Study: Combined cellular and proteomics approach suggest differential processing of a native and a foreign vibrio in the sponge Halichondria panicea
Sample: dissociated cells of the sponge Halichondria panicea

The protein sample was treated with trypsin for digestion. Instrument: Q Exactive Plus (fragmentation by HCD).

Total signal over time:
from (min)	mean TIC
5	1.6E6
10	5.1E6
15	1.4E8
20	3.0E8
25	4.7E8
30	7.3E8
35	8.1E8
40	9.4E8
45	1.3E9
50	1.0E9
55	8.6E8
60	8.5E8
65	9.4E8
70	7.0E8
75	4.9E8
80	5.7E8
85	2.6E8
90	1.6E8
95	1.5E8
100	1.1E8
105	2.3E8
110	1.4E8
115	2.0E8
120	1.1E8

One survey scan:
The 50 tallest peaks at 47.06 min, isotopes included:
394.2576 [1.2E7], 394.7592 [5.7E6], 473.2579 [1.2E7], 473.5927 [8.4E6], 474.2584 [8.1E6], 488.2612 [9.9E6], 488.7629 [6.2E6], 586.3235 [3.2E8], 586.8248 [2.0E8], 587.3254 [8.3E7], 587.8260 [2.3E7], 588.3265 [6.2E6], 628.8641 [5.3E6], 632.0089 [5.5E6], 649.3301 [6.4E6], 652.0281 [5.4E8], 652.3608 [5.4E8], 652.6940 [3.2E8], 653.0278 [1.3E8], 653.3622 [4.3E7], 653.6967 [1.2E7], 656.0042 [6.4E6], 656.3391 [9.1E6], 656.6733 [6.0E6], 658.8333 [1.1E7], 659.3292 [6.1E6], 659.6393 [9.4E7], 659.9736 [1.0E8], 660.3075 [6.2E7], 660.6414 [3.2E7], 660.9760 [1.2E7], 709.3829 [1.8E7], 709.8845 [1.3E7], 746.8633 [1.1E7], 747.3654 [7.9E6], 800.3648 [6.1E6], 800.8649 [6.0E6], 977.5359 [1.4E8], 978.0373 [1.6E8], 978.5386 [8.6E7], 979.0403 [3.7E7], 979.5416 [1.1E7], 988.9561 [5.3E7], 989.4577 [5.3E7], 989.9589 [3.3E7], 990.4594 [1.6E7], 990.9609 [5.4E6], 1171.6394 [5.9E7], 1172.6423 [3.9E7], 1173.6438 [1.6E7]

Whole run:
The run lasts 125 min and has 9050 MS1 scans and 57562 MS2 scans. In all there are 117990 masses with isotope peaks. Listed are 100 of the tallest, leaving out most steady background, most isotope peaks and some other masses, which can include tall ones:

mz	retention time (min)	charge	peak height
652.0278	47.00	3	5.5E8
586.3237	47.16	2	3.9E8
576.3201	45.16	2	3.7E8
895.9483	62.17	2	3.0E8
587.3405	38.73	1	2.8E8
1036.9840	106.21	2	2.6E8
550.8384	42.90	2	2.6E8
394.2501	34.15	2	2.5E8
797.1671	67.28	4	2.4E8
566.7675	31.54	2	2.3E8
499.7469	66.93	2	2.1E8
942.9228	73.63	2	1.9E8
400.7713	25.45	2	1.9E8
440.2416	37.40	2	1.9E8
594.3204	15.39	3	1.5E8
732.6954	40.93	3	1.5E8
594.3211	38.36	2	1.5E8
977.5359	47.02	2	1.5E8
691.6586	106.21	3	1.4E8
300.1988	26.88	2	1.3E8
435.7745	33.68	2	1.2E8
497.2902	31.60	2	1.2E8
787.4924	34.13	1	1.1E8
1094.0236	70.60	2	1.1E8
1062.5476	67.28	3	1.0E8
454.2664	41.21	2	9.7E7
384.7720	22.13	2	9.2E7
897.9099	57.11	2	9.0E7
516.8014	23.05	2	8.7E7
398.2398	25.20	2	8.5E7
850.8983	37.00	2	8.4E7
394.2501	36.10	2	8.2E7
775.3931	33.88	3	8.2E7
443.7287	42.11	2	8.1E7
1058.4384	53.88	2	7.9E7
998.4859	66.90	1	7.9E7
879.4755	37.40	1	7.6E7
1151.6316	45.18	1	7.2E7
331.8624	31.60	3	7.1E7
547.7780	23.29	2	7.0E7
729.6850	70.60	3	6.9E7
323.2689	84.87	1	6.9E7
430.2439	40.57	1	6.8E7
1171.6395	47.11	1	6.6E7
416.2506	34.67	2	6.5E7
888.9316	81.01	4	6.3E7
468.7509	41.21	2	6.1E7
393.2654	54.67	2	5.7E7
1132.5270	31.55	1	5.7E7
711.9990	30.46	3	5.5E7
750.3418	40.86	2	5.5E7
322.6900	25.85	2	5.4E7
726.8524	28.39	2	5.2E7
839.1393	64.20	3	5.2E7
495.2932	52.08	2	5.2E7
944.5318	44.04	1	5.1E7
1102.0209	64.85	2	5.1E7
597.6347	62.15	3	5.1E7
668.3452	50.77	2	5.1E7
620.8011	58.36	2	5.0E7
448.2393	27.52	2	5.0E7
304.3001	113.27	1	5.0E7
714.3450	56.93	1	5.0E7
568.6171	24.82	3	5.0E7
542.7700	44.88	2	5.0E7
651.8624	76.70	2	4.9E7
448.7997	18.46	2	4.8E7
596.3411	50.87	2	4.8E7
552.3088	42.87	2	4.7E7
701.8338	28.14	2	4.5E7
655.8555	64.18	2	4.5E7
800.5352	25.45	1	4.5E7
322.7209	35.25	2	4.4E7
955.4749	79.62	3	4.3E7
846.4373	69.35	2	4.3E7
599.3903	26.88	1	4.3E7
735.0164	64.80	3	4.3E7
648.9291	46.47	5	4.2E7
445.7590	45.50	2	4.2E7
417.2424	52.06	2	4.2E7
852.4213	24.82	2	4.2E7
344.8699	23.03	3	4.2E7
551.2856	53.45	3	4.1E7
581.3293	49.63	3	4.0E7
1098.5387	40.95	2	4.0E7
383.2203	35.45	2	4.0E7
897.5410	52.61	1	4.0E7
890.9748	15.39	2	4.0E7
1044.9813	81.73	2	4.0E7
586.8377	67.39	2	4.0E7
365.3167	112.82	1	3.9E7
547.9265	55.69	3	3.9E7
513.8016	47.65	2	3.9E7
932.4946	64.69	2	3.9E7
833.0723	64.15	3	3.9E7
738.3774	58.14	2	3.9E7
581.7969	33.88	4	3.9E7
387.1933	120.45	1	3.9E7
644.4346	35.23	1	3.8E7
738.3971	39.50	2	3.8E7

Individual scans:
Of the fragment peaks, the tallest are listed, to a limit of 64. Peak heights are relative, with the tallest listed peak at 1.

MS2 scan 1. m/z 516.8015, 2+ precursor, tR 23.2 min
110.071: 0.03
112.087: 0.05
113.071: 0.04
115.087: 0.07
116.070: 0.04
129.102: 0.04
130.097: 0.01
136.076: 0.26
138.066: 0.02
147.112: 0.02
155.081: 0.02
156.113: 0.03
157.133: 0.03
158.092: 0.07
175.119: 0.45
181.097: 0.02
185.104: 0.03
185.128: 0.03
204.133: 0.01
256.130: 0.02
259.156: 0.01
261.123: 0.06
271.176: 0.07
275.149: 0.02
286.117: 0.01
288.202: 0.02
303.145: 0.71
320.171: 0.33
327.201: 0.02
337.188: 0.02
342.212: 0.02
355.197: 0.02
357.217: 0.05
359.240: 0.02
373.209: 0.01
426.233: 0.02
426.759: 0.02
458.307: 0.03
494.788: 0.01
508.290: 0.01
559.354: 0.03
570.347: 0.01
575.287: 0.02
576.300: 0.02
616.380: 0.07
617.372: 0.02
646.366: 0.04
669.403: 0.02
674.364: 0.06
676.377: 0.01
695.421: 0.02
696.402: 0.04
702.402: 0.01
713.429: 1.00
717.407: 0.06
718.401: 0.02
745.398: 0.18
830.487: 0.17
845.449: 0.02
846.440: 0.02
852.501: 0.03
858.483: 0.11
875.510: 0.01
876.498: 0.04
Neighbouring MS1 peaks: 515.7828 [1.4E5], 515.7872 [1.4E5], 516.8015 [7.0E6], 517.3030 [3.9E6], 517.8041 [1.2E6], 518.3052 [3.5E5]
Annotated peaks: {"y7": 713.429, "b2-NH3": 303.145, "y1": 175.119, "b2": 320.171, "imm. Y": 136.076, "b7": 745.398, "a8": 830.487, "b8": 858.483, "y2-NH3": 271.176, "y1-NH3": 158.092, "y6": 616.380, "a7": 717.407, "b6": 674.364, "y7²⁺": 357.217, "imm. R-NH3": 112.087, "y7-NH3": 696.402, "a6": 646.366, "internal-AL": 185.128, "internal-AL-CO": 157.133, "y8-NH3": 852.501, "y4": 458.307, "y5": 559.354, "internal-PGTVA": 426.233, "internal-PG": 155.081, "internal-PGT": 256.130, "y2": 288.202, "internal-PGTV": 355.197, "y7-H2O": 695.421, "y3": 359.240, "y8-NH3²⁺": 426.759, "b5": 575.287, "y3-NH3": 342.212, "precursor-NH3²⁺": 508.290}
Proposed sequence: YRPGTVALR
P(correct): 0.99

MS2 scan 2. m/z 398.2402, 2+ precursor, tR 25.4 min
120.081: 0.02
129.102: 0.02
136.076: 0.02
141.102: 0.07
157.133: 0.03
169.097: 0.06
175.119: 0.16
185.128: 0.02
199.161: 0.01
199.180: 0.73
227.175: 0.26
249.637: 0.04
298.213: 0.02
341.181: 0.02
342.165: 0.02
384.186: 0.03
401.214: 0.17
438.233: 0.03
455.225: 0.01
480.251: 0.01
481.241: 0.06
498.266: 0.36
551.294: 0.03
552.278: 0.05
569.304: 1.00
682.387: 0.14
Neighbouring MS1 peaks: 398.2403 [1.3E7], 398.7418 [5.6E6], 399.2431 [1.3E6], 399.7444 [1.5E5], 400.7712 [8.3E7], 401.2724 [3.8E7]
Annotated peaks: {"y5": 569.304, "a2": 199.180, "y4": 498.266, "b2": 227.175, "y3": 401.214, "y1": 175.119, "y6": 682.387, "internal-AP-CO": 141.102, "y4-NH3": 481.241, "internal-AP": 169.097, "y5-NH3": 552.278, "y4²⁺": 249.637, "y3-NH3": 384.186, "y5-H2O": 551.294, "internal-IA-CO": 157.133, "internal-IA": 185.128, "b3": 298.213, "y4-H2O": 480.251}
Proposed sequence: IIAPPER
P(correct): 0.99

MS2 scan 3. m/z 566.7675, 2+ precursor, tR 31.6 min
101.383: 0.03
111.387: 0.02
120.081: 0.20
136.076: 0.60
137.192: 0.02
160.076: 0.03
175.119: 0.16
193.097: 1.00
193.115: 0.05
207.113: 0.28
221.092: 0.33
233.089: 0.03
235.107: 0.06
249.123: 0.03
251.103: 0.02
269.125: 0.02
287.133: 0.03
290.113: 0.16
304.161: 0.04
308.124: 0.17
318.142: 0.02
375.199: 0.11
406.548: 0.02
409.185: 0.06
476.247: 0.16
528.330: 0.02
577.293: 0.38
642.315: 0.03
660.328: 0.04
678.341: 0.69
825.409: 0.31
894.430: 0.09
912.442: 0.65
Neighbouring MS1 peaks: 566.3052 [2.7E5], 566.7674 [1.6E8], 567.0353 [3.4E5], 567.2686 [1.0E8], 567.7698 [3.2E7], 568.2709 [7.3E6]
Annotated peaks: {"a2": 193.097, "y6": 678.341, "y8": 912.442, "imm. Y": 136.076, "y5": 577.293, "b2": 221.092, "y7": 825.409, "internal-SF-CO": 207.113, "imm. F": 120.081, "b3": 308.124, "y1": 175.119, "b3-H2O": 290.113, "y4": 476.247, "y3": 375.199, "y8-H2O": 894.430, "internal-SF": 235.107, "y6-H2O": 660.328, "y2": 304.161, "internal-FT": 249.123, "y2-NH3": 287.133, "internal-YS": 251.103}
Proposed sequence: GYSFTTTAER
P(correct): 0.99

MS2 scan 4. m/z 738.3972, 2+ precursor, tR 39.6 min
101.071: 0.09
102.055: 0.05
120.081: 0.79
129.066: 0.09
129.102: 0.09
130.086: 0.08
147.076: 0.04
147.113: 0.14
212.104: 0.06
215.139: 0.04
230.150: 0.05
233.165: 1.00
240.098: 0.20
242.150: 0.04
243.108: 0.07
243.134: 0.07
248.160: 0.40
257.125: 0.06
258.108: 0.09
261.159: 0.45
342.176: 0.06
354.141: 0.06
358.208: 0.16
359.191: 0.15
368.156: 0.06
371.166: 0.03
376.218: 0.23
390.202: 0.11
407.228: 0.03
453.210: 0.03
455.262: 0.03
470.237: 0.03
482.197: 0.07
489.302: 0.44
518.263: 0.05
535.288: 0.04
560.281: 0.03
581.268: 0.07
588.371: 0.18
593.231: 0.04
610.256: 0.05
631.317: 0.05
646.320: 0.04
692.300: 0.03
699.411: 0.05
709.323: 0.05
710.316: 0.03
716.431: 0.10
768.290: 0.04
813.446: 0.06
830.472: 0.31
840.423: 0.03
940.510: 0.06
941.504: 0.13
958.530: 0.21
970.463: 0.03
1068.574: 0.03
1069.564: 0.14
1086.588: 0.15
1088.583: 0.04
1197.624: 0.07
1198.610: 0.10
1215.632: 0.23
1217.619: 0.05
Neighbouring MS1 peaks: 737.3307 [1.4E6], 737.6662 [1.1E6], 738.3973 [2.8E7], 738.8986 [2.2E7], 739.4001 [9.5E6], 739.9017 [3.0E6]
Annotated peaks: {"a2": 233.165, "imm. F": 120.081, "b2": 261.159, "y4": 489.302, "y2": 248.160, "y7": 830.472, "y10": 1215.632, "y3": 376.218, "y8": 958.530, "internal-EQ-H2O": 240.098, "y5": 588.371, "y3-H2O": 358.208, "y3-NH3": 359.191, "y9": 1086.588, "y1": 147.113, "y9-NH3": 1069.564, "y8-NH3": 941.504, "b3": 390.202, "y10-NH3": 1198.610, "y6": 716.431, "imm. Q": 101.071, "y1-H2O": 129.102, "internal-EQ": 258.108, "y1-NH3": 130.086, "internal-LE": 243.134, "internal-QN": 243.108, "y10-H2O": 1197.624, "y7-NH3": 813.446, "internal-NQV": 342.176, "internal-QQ": 257.125, "y2-H2O": 230.150, "imm. E": 102.055, "b4": 518.263, "y9-NH3²⁺": 535.288, "b5": 646.320, "internal-LE-CO": 215.139, "internal-LQ": 242.150, "internal-QQN": 371.166, "internal-NQVL": 455.262, "y7-NH3²⁺": 407.228, "internal-QNQV": 470.237, "b8-NH3": 970.463, "y9-H2O": 1068.574}
Proposed sequence: FLEQQNQVLQTK
P(correct): 0.99

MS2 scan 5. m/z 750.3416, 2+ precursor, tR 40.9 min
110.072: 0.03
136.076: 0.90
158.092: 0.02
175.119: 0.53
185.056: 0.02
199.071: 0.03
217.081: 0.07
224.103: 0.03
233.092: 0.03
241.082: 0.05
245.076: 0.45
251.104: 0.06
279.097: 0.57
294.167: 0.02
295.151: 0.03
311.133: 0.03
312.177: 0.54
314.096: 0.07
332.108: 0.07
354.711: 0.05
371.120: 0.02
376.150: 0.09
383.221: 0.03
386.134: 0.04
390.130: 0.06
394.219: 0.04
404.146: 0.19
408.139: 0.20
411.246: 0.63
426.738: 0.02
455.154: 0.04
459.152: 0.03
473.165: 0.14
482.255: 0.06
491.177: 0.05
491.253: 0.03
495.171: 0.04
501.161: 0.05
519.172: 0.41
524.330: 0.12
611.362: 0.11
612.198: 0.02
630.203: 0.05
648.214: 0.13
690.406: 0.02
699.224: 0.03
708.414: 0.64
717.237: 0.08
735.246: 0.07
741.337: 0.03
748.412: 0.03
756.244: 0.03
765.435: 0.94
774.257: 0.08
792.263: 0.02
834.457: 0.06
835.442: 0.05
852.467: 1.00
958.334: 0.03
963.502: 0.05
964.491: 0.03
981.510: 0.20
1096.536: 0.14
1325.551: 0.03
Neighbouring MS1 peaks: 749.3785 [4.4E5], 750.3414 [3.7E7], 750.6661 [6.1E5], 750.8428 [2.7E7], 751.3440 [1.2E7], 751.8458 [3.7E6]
Annotated peaks: {"y8": 852.467, "y7": 765.435, "imm. Y": 136.076, "y6": 708.414, "y3": 411.246, "internal-YD": 279.097, "y2": 312.177, "y1": 175.119, "internal-DE": 245.076, "b4": 519.172, "internal-EYD": 408.139, "y9": 981.510, "b3": 404.146, "y10": 1096.536, "b5": 648.214, "y4": 524.330, "y5": 611.362, "a3": 376.150, "b7-H2O": 774.257, "b6-H2O": 717.237, "internal-ES": 217.081, "b6": 735.246, "internal-DES-H2O": 314.096, "internal-DES": 332.108, "y8-H2O": 834.457, "internal-EYD-H2O": 390.130, "y9-H2O²⁺": 482.255, "internal-YD-CO": 251.104, "y8-NH3": 835.442, "y9-H2O": 963.502, "a4": 491.177, "b4-H2O": 501.161, "b5-H2O": 630.203, "b2": 241.082, "y6²⁺": 354.711, "internal-YDES": 495.171, "b3-H2O": 386.134, "y3-NH3": 394.219, "y9-NH3": 964.491, "y7-NH3": 748.412, "y7²⁺": 383.221, "imm. H": 110.072, "b12": 1325.551, "precursor-H2O²⁺": 741.337, "internal-ES-H2O": 199.071, "y2-NH3": 295.151, "b9-H2O": 958.334, "y1-NH3": 158.092, "y8²⁺": 426.738, "y6-H2O": 690.406, "y2-H2O": 294.167, "b7": 792.263}
Proposed sequence: (pyro)-QEYDESGPSIVHR
P(correct): 0.99

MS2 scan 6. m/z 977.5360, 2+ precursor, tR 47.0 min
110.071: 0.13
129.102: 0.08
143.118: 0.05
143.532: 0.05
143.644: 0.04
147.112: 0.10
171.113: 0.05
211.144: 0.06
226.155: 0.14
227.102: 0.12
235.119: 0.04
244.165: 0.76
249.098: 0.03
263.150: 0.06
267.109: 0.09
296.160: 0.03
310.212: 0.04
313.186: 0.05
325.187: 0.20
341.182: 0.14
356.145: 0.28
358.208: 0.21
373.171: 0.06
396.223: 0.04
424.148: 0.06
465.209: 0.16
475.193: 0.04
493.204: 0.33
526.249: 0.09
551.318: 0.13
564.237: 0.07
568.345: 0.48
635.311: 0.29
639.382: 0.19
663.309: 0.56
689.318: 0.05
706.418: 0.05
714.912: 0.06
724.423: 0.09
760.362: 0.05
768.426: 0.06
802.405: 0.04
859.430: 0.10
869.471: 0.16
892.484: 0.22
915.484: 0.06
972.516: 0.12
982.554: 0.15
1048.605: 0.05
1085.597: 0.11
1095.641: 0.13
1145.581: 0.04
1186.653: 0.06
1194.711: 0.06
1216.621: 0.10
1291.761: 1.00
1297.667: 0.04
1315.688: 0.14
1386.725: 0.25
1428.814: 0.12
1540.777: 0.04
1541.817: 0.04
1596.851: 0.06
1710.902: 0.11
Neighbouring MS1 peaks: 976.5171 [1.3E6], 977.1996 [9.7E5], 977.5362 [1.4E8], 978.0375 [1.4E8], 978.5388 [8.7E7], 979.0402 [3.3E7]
Annotated peaks: {"y12": 1291.761, "y2": 244.165, "b6": 663.309, "y5": 568.345, "internal-PEEH": 493.204, "a6": 635.311, "internal-PEE": 356.145, "b13": 1386.725, "y16²⁺": 892.484, "y3": 358.208, "internal-PLN": 325.187, "y6": 639.382, "y8": 869.471, "y9": 982.554, "y2-H2O": 226.155, "y3-NH3": 341.182, "b12": 1315.688, "y10": 1095.641, "imm. H": 110.071, "y5-NH3": 551.318, "y13": 1428.814, "internal-PE": 227.102, "b9": 972.516, "b16": 1710.902, "b10": 1085.597, "b8": 859.430, "y1": 147.112, "internal-EH": 267.109, "b5": 526.249, "y1-H2O": 129.102, "y7": 768.426, "y13²⁺": 714.912, "y11": 1194.711, "b15": 1596.851, "internal-PL": 211.144, "b11": 1186.653, "b2": 171.113, "b7": 760.362, "a2": 143.118, "internal-HP": 235.119, "internal-PVL": 310.212, "internal-APLN": 396.223, "b12-H2O": 1297.667, "internal-EH-H2O": 249.098}
Proposed sequence: VAPEEHPVLLTEAPLNPK
P(correct): 0.99

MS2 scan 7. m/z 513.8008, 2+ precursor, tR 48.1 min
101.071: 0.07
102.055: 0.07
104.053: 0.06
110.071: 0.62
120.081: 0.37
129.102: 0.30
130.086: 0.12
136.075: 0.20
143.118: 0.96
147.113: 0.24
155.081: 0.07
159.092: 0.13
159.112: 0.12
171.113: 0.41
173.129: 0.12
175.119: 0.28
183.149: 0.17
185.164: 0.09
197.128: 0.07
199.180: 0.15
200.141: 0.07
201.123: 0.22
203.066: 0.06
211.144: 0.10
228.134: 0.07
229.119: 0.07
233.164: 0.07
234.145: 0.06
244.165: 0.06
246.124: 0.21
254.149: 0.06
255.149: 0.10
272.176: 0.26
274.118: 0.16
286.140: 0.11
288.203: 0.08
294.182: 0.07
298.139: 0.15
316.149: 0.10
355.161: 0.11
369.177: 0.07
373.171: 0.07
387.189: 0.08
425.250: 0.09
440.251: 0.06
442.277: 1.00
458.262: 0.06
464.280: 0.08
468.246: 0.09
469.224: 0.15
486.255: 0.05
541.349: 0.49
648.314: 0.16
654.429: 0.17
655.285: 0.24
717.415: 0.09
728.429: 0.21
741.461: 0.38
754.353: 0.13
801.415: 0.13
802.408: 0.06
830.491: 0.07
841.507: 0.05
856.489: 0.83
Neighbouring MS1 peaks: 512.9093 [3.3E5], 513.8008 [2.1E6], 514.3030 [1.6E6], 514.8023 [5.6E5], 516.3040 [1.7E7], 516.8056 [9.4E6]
Annotated peaks: {"y4": 442.277, "a2": 143.118, "y8": 856.489, "y5": 541.349, "b2": 171.113, "y7": 741.461, "y1": 175.119, "internal-SL": 201.123, "y6": 654.429, "internal-PI-CO": 183.149, "internal-DSL-H2O": 298.139, "internal-SL-CO": 173.129, "b3": 286.140, "b4-H2O": 355.161, "internal-PI": 211.144, "internal-DSL": 316.149, "y4-NH3": 425.250, "b5-H2O": 468.246, "internal-VP": 197.128, "b4": 373.171, "internal-DS": 203.066, "a5": 458.262, "b5": 486.255}
Proposed sequence: AVDSLVPIGR
P(correct): 0.99

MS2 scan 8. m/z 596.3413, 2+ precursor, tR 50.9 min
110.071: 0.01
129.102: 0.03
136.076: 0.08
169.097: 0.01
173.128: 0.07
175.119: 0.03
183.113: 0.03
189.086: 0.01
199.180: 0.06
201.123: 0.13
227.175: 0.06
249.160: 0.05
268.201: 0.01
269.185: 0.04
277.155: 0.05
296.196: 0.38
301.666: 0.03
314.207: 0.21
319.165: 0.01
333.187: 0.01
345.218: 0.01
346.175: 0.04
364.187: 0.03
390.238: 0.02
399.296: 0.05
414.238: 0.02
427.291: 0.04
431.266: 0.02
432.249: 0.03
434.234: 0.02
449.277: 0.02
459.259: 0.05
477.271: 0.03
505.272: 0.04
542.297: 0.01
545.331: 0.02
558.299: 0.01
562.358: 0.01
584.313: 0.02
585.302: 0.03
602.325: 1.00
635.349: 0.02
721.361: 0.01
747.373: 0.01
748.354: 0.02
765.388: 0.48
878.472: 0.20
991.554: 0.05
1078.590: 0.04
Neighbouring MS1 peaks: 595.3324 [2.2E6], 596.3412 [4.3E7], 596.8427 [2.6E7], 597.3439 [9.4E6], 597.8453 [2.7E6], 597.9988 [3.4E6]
Annotated peaks: {"y6": 602.325, "y7": 765.388, "b3-H2O": 296.196, "b3": 314.207, "y8": 878.472, "b2": 201.123, "imm. Y": 136.076, "a2": 173.128, "internal-IL": 227.175, "internal-IL-CO": 199.180, "y9": 991.554, "a4": 399.296, "internal-LY": 277.155, "internal-LY-CO": 249.160, "y10": 1078.590, "b4": 427.291, "y5": 505.272, "y6-NH3": 585.302, "internal-SILY": 477.271, "b2-H2O": 183.113, "y1": 175.119, "y6²⁺": 301.666, "y4": 434.234, "internal-ILY": 390.238, "y6-H2O": 584.313, "internal-PA": 169.097, "y3": 333.187, "y7-H2O": 747.373}
Proposed sequence: LSILYPATTGR
P(correct): 0.99

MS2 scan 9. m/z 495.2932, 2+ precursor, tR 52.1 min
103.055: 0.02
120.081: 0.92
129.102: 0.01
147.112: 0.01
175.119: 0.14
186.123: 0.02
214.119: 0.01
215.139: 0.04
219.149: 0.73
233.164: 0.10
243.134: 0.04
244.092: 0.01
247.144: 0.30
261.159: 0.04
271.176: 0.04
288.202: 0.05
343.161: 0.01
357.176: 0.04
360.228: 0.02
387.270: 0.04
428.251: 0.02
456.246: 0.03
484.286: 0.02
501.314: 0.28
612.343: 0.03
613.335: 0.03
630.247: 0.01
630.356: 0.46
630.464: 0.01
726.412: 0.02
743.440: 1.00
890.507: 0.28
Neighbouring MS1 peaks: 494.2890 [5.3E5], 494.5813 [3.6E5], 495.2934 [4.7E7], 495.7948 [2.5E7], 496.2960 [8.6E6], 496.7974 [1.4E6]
Annotated peaks: {"y6": 743.440, "imm. F": 120.081, "a2": 219.149, "y5": 630.356, "b2": 247.144, "y7": 890.507, "y4": 501.314, "y1": 175.119, "internal-FL-CO": 233.164, "y2": 288.202, "internal-LE-CO": 215.139, "internal-LE": 243.134, "internal-LEN": 357.176, "internal-FL": 261.159, "y3": 387.270, "y2-NH3": 271.176, "internal-LENV": 456.246, "y5-NH3": 613.335, "y5-H2O": 612.343, "y4-NH3": 484.286, "b3": 360.228, "y6-NH3": 726.412, "internal-NV-CO": 186.123, "internal-ENV": 343.161, "internal-EN": 244.092, "internal-NV": 214.119}
Proposed sequence: VFLENVIR
P(correct): 0.99

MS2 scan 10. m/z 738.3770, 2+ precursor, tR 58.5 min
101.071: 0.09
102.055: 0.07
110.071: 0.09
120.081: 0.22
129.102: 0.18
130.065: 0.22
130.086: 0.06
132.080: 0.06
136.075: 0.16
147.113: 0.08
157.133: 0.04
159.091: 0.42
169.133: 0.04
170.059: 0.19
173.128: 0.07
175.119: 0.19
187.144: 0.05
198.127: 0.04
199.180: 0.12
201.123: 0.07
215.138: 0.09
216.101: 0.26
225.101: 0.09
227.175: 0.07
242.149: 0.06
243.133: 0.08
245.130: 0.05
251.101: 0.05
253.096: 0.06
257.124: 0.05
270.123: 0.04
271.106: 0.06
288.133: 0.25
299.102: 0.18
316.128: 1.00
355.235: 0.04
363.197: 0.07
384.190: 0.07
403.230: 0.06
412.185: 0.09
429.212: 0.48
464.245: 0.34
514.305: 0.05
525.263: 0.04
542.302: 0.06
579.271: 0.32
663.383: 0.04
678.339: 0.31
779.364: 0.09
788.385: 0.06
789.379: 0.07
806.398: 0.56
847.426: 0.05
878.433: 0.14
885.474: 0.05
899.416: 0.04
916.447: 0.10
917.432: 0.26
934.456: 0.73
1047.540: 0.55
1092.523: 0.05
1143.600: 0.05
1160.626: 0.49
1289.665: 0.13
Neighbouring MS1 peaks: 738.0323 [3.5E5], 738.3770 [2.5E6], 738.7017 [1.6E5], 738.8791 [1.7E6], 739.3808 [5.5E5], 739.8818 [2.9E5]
Annotated peaks: {"b2": 316.128, "y8": 934.456, "y7": 806.398, "y9": 1047.540, "y10": 1160.626, "b3": 429.212, "imm. W": 159.091, "y4": 464.245, "y5": 579.271, "y6": 678.339, "y8-NH3": 917.432, "a2": 288.133, "y1": 175.119, "y11": 1289.665, "internal-LL-CO": 199.180, "y8-H2O": 916.447, "internal-EL-CO": 215.138, "imm. Q": 101.071, "internal-EL": 243.133, "y7-NH3": 789.379, "imm. E": 102.055, "internal-LL": 227.175, "y3": 363.197, "internal-LQ": 242.149, "y7-H2O": 788.385, "internal-QQ": 257.124, "y10-NH3": 1143.600, "internal-LLQ": 355.235}
Proposed sequence: WELLQQVDTSTR
P(correct): 0.99

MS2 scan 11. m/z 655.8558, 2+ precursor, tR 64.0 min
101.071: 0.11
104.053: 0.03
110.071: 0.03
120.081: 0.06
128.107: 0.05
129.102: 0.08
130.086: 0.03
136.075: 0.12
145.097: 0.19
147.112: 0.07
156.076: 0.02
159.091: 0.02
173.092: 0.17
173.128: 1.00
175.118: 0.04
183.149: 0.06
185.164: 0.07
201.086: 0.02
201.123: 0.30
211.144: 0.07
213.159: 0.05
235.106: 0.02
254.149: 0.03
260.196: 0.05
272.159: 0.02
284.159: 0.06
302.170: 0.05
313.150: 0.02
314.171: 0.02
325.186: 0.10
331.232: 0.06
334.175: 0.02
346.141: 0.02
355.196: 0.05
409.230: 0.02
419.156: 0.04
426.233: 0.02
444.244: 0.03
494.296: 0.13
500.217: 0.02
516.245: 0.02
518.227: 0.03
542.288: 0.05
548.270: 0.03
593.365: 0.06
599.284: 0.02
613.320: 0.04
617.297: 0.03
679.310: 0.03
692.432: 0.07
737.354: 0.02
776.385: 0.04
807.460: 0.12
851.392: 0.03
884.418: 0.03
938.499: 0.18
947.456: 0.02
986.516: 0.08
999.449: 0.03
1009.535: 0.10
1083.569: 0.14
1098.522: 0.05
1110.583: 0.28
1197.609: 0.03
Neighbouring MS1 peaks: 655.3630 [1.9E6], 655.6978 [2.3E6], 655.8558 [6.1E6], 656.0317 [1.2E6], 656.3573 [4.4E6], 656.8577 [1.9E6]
Annotated peaks: {"a2": 173.128, "b2": 201.123, "y10": 1110.583, "internal-TA-CO": 145.097, "y8": 938.499, "internal-TA": 173.092, "y4": 494.296, "y7": 807.460, "imm. Y": 136.075, "y9": 1009.535, "y1-H2O": 129.102, "y1": 147.112, "y6": 692.432, "y5": 593.365, "b3-H2O": 284.159, "y3": 331.232, "b3": 302.170, "b4-H2O": 355.196, "y2": 260.196, "internal-TAMD": 419.156, "imm. M": 104.053, "y1-NH3": 130.086, "internal-VTA-H2O": 254.149, "internal-MDV": 346.141, "internal-YA": 235.106, "internal-VTA": 272.159, "internal-VYA": 334.175, "internal-DVV": 314.171}
Proposed sequence: TVTAMDVVYALK
P(correct): 0.99

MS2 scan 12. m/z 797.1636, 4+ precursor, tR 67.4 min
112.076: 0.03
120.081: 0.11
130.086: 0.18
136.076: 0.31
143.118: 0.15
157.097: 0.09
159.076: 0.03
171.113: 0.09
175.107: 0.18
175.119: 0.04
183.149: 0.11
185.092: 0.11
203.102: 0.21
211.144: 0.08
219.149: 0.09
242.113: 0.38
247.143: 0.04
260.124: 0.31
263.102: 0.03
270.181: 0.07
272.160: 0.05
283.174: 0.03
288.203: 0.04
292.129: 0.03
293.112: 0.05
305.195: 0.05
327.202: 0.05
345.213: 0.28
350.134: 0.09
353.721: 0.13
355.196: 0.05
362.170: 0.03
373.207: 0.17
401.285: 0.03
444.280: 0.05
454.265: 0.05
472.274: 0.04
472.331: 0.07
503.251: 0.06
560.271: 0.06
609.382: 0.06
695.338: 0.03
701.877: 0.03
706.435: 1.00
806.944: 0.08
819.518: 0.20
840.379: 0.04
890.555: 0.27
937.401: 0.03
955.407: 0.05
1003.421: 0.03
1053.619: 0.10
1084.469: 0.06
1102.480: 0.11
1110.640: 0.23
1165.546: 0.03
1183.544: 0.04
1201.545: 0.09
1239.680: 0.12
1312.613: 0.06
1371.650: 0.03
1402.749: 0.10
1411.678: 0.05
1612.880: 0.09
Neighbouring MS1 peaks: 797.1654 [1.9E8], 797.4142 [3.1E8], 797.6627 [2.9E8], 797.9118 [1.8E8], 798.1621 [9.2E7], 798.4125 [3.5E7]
Annotated peaks: {"y6": 706.435, "b3-H2O": 242.113, "imm. Y": 136.076, "b3": 260.124, "a4": 345.213, "y8": 890.555, "y10": 1110.640, "b2": 203.102, "y7": 819.518, "a2": 175.107, "b4": 373.207, "internal-GI-CO": 143.118, "y6²⁺": 353.721, "y11": 1239.680, "b2-H2O": 185.092, "internal-PI-CO": 183.149, "y12": 1402.749, "y9": 1053.619, "internal-GI": 171.113, "internal-YEG": 350.134, "y14": 1612.880, "internal-GV": 157.097, "internal-PI": 211.144, "y14²⁺": 806.944, "internal-GIV": 270.181, "internal-PIYE": 503.251, "y5": 609.382, "internal-PIYEG": 560.271, "internal-YE": 293.112, "internal-TGI": 272.160, "b5-H2O": 454.265, "y5²⁺": 305.195, "a5": 444.280, "b4-H2O": 355.196, "y1": 175.119, "y2": 288.203, "b5": 472.274, "y12²⁺": 701.877, "y3": 401.285, "internal-GYA": 292.129, "internal-TG": 159.076}
Proposed sequence: TTGIVM(ox)DSGDGVSHTVPIYEGYALPHAILR
P(correct): 0.85

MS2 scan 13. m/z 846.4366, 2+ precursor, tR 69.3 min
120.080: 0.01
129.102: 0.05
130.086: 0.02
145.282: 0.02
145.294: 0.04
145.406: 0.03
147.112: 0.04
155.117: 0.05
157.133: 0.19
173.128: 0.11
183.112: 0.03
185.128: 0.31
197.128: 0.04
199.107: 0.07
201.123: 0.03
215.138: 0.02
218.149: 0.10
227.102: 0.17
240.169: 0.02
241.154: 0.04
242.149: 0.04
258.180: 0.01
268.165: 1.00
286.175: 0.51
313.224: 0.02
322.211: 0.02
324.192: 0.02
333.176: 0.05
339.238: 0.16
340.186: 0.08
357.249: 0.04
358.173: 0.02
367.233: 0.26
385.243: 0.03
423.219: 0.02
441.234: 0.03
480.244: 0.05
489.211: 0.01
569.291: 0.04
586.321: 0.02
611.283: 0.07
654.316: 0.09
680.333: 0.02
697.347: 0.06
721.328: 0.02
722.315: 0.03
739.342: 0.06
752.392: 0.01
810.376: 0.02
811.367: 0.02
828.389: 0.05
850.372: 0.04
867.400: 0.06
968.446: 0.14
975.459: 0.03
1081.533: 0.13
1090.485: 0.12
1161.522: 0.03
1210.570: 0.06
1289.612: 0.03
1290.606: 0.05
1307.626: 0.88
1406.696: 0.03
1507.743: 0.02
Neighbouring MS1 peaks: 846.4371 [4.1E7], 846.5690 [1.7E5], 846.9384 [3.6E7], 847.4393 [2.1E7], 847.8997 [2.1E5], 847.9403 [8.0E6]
Annotated peaks: {"b3-H2O": 268.165, "y11": 1307.626, "b3": 286.175, "b2": 185.128, "b4-H2O": 367.233, "a2": 157.133, "internal-PE": 227.102, "y8": 968.446, "y9": 1081.533, "y2": 218.149, "y11²⁺": 654.316, "internal-PEL": 340.186, "y5": 611.283, "internal-PE-CO": 199.107, "y6": 739.342, "y10": 1210.570, "y7": 867.400, "internal-PELTQQ": 697.347, "y4": 480.244, "y11-NH3": 1290.606, "y3": 333.176, "y1-H2O": 129.102, "a4": 357.249, "internal-VP": 197.128, "y1": 147.112, "y7-NH3": 850.372, "internal-PELTQ": 569.291, "y6-NH3": 722.315, "internal-PELT": 441.234, "y2-NH3": 201.123, "y11-H2O": 1289.612, "y12": 1406.696, "b4": 385.243, "y13": 1507.743, "internal-LT": 215.138, "internal-TQQ": 358.173, "y1-NH3": 130.086, "y6-H2O": 721.328, "a3": 258.180, "internal-TQQM": 489.211, "imm. F": 120.080}
Proposed sequence: ALTVPELTQQMFDAK
P(correct): 0.99

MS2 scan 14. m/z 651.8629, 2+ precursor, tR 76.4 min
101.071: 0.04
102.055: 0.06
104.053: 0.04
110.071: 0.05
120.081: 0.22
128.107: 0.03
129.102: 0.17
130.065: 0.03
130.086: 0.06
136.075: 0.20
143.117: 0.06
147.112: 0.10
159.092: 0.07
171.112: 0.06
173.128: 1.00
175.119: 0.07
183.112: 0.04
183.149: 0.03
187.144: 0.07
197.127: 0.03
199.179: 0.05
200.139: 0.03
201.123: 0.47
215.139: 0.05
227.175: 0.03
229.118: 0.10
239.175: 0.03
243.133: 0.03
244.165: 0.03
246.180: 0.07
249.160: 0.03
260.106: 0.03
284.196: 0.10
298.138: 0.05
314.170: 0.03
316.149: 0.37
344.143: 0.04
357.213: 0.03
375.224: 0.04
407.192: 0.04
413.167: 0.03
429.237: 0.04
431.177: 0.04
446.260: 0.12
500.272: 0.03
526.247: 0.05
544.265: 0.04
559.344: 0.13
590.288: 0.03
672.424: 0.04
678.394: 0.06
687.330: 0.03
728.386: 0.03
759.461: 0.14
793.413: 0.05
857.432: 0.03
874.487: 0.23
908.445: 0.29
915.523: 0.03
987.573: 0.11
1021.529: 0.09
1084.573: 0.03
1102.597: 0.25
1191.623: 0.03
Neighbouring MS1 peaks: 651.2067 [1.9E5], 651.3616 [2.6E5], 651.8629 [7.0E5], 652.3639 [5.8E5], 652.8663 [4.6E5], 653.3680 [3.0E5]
Annotated peaks: {"a2": 173.128, "b2": 201.123, "b3": 316.149, "y10": 1102.597, "y8": 874.487, "y1-H2O": 129.102, "y7": 759.461, "y5": 559.344, "y4": 446.260, "y9": 987.573, "internal-LD": 229.118, "y1": 147.112, "y2": 246.180, "y1-NH3": 130.086, "imm. E": 102.055, "b3-H2O": 298.138, "b5-H2O": 526.247, "internal-II-CO": 199.179, "y6": 672.424, "b2-H2O": 183.112, "b5": 544.265, "internal-DLDS": 431.177, "internal-DLD": 344.143, "y3": 375.224, "b4": 429.237, "y3-H2O": 357.213, "internal-IAE": 314.170, "internal-II": 227.175}
Proposed sequence: SLDLDSIIAEVK
P(correct): 0.99

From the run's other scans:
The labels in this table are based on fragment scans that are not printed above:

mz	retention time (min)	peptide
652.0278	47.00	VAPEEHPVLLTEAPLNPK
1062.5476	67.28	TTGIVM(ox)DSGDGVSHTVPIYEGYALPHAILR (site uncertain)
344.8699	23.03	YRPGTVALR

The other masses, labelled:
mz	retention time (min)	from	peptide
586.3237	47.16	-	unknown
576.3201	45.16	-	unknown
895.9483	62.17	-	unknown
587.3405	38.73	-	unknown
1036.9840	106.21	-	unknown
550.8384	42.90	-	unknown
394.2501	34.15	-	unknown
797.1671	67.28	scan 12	TTGIVM(ox)DSGDGVSHTVPIYEGYALPHAILR
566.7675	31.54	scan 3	GYSFTTTAER
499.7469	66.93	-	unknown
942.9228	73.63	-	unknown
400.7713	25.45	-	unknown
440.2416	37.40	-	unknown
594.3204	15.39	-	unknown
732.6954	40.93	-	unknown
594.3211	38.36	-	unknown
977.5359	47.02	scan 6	VAPEEHPVLLTEAPLNPK
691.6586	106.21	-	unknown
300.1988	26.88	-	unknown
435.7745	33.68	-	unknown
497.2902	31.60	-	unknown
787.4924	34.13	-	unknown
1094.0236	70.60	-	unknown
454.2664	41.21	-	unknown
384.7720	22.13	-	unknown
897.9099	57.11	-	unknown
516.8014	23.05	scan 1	YRPGTVALR
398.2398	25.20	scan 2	IIAPPER
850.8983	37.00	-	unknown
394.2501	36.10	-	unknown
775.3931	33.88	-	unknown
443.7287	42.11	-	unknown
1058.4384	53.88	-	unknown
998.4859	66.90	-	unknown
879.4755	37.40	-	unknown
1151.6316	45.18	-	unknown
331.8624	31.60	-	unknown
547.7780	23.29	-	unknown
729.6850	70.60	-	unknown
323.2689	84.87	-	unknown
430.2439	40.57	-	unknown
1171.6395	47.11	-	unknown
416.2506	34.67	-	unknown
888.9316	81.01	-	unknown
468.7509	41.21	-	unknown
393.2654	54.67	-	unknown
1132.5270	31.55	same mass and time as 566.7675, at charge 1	GYSFTTTAER
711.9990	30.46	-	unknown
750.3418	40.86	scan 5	(pyro)-QEYDESGPSIVHR
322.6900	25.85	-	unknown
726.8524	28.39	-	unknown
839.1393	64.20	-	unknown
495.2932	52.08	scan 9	VFLENVIR
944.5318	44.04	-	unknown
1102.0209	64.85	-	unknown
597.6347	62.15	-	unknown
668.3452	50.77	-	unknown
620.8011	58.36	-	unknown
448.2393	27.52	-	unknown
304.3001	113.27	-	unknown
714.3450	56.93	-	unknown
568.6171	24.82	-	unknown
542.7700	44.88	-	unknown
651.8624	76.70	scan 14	SLDLDSIIAEVK
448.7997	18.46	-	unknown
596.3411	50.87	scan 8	LSILYPATTGR
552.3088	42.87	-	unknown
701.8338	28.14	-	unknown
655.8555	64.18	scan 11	TVTAMDVVYALK
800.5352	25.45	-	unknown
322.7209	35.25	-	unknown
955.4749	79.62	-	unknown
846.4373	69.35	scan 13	ALTVPELTQQMFDAK
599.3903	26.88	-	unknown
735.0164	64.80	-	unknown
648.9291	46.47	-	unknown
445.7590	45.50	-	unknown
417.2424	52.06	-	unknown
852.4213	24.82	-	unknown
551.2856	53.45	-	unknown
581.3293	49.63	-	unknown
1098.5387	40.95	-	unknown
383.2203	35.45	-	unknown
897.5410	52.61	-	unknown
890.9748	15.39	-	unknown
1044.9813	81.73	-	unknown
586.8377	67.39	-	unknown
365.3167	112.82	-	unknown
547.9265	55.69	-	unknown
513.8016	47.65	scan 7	AVDSLVPIGR
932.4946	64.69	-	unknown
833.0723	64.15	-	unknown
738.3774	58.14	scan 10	WELLQQVDTSTR
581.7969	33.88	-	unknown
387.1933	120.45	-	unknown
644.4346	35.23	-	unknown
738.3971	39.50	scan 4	FLEQQNQVLQTK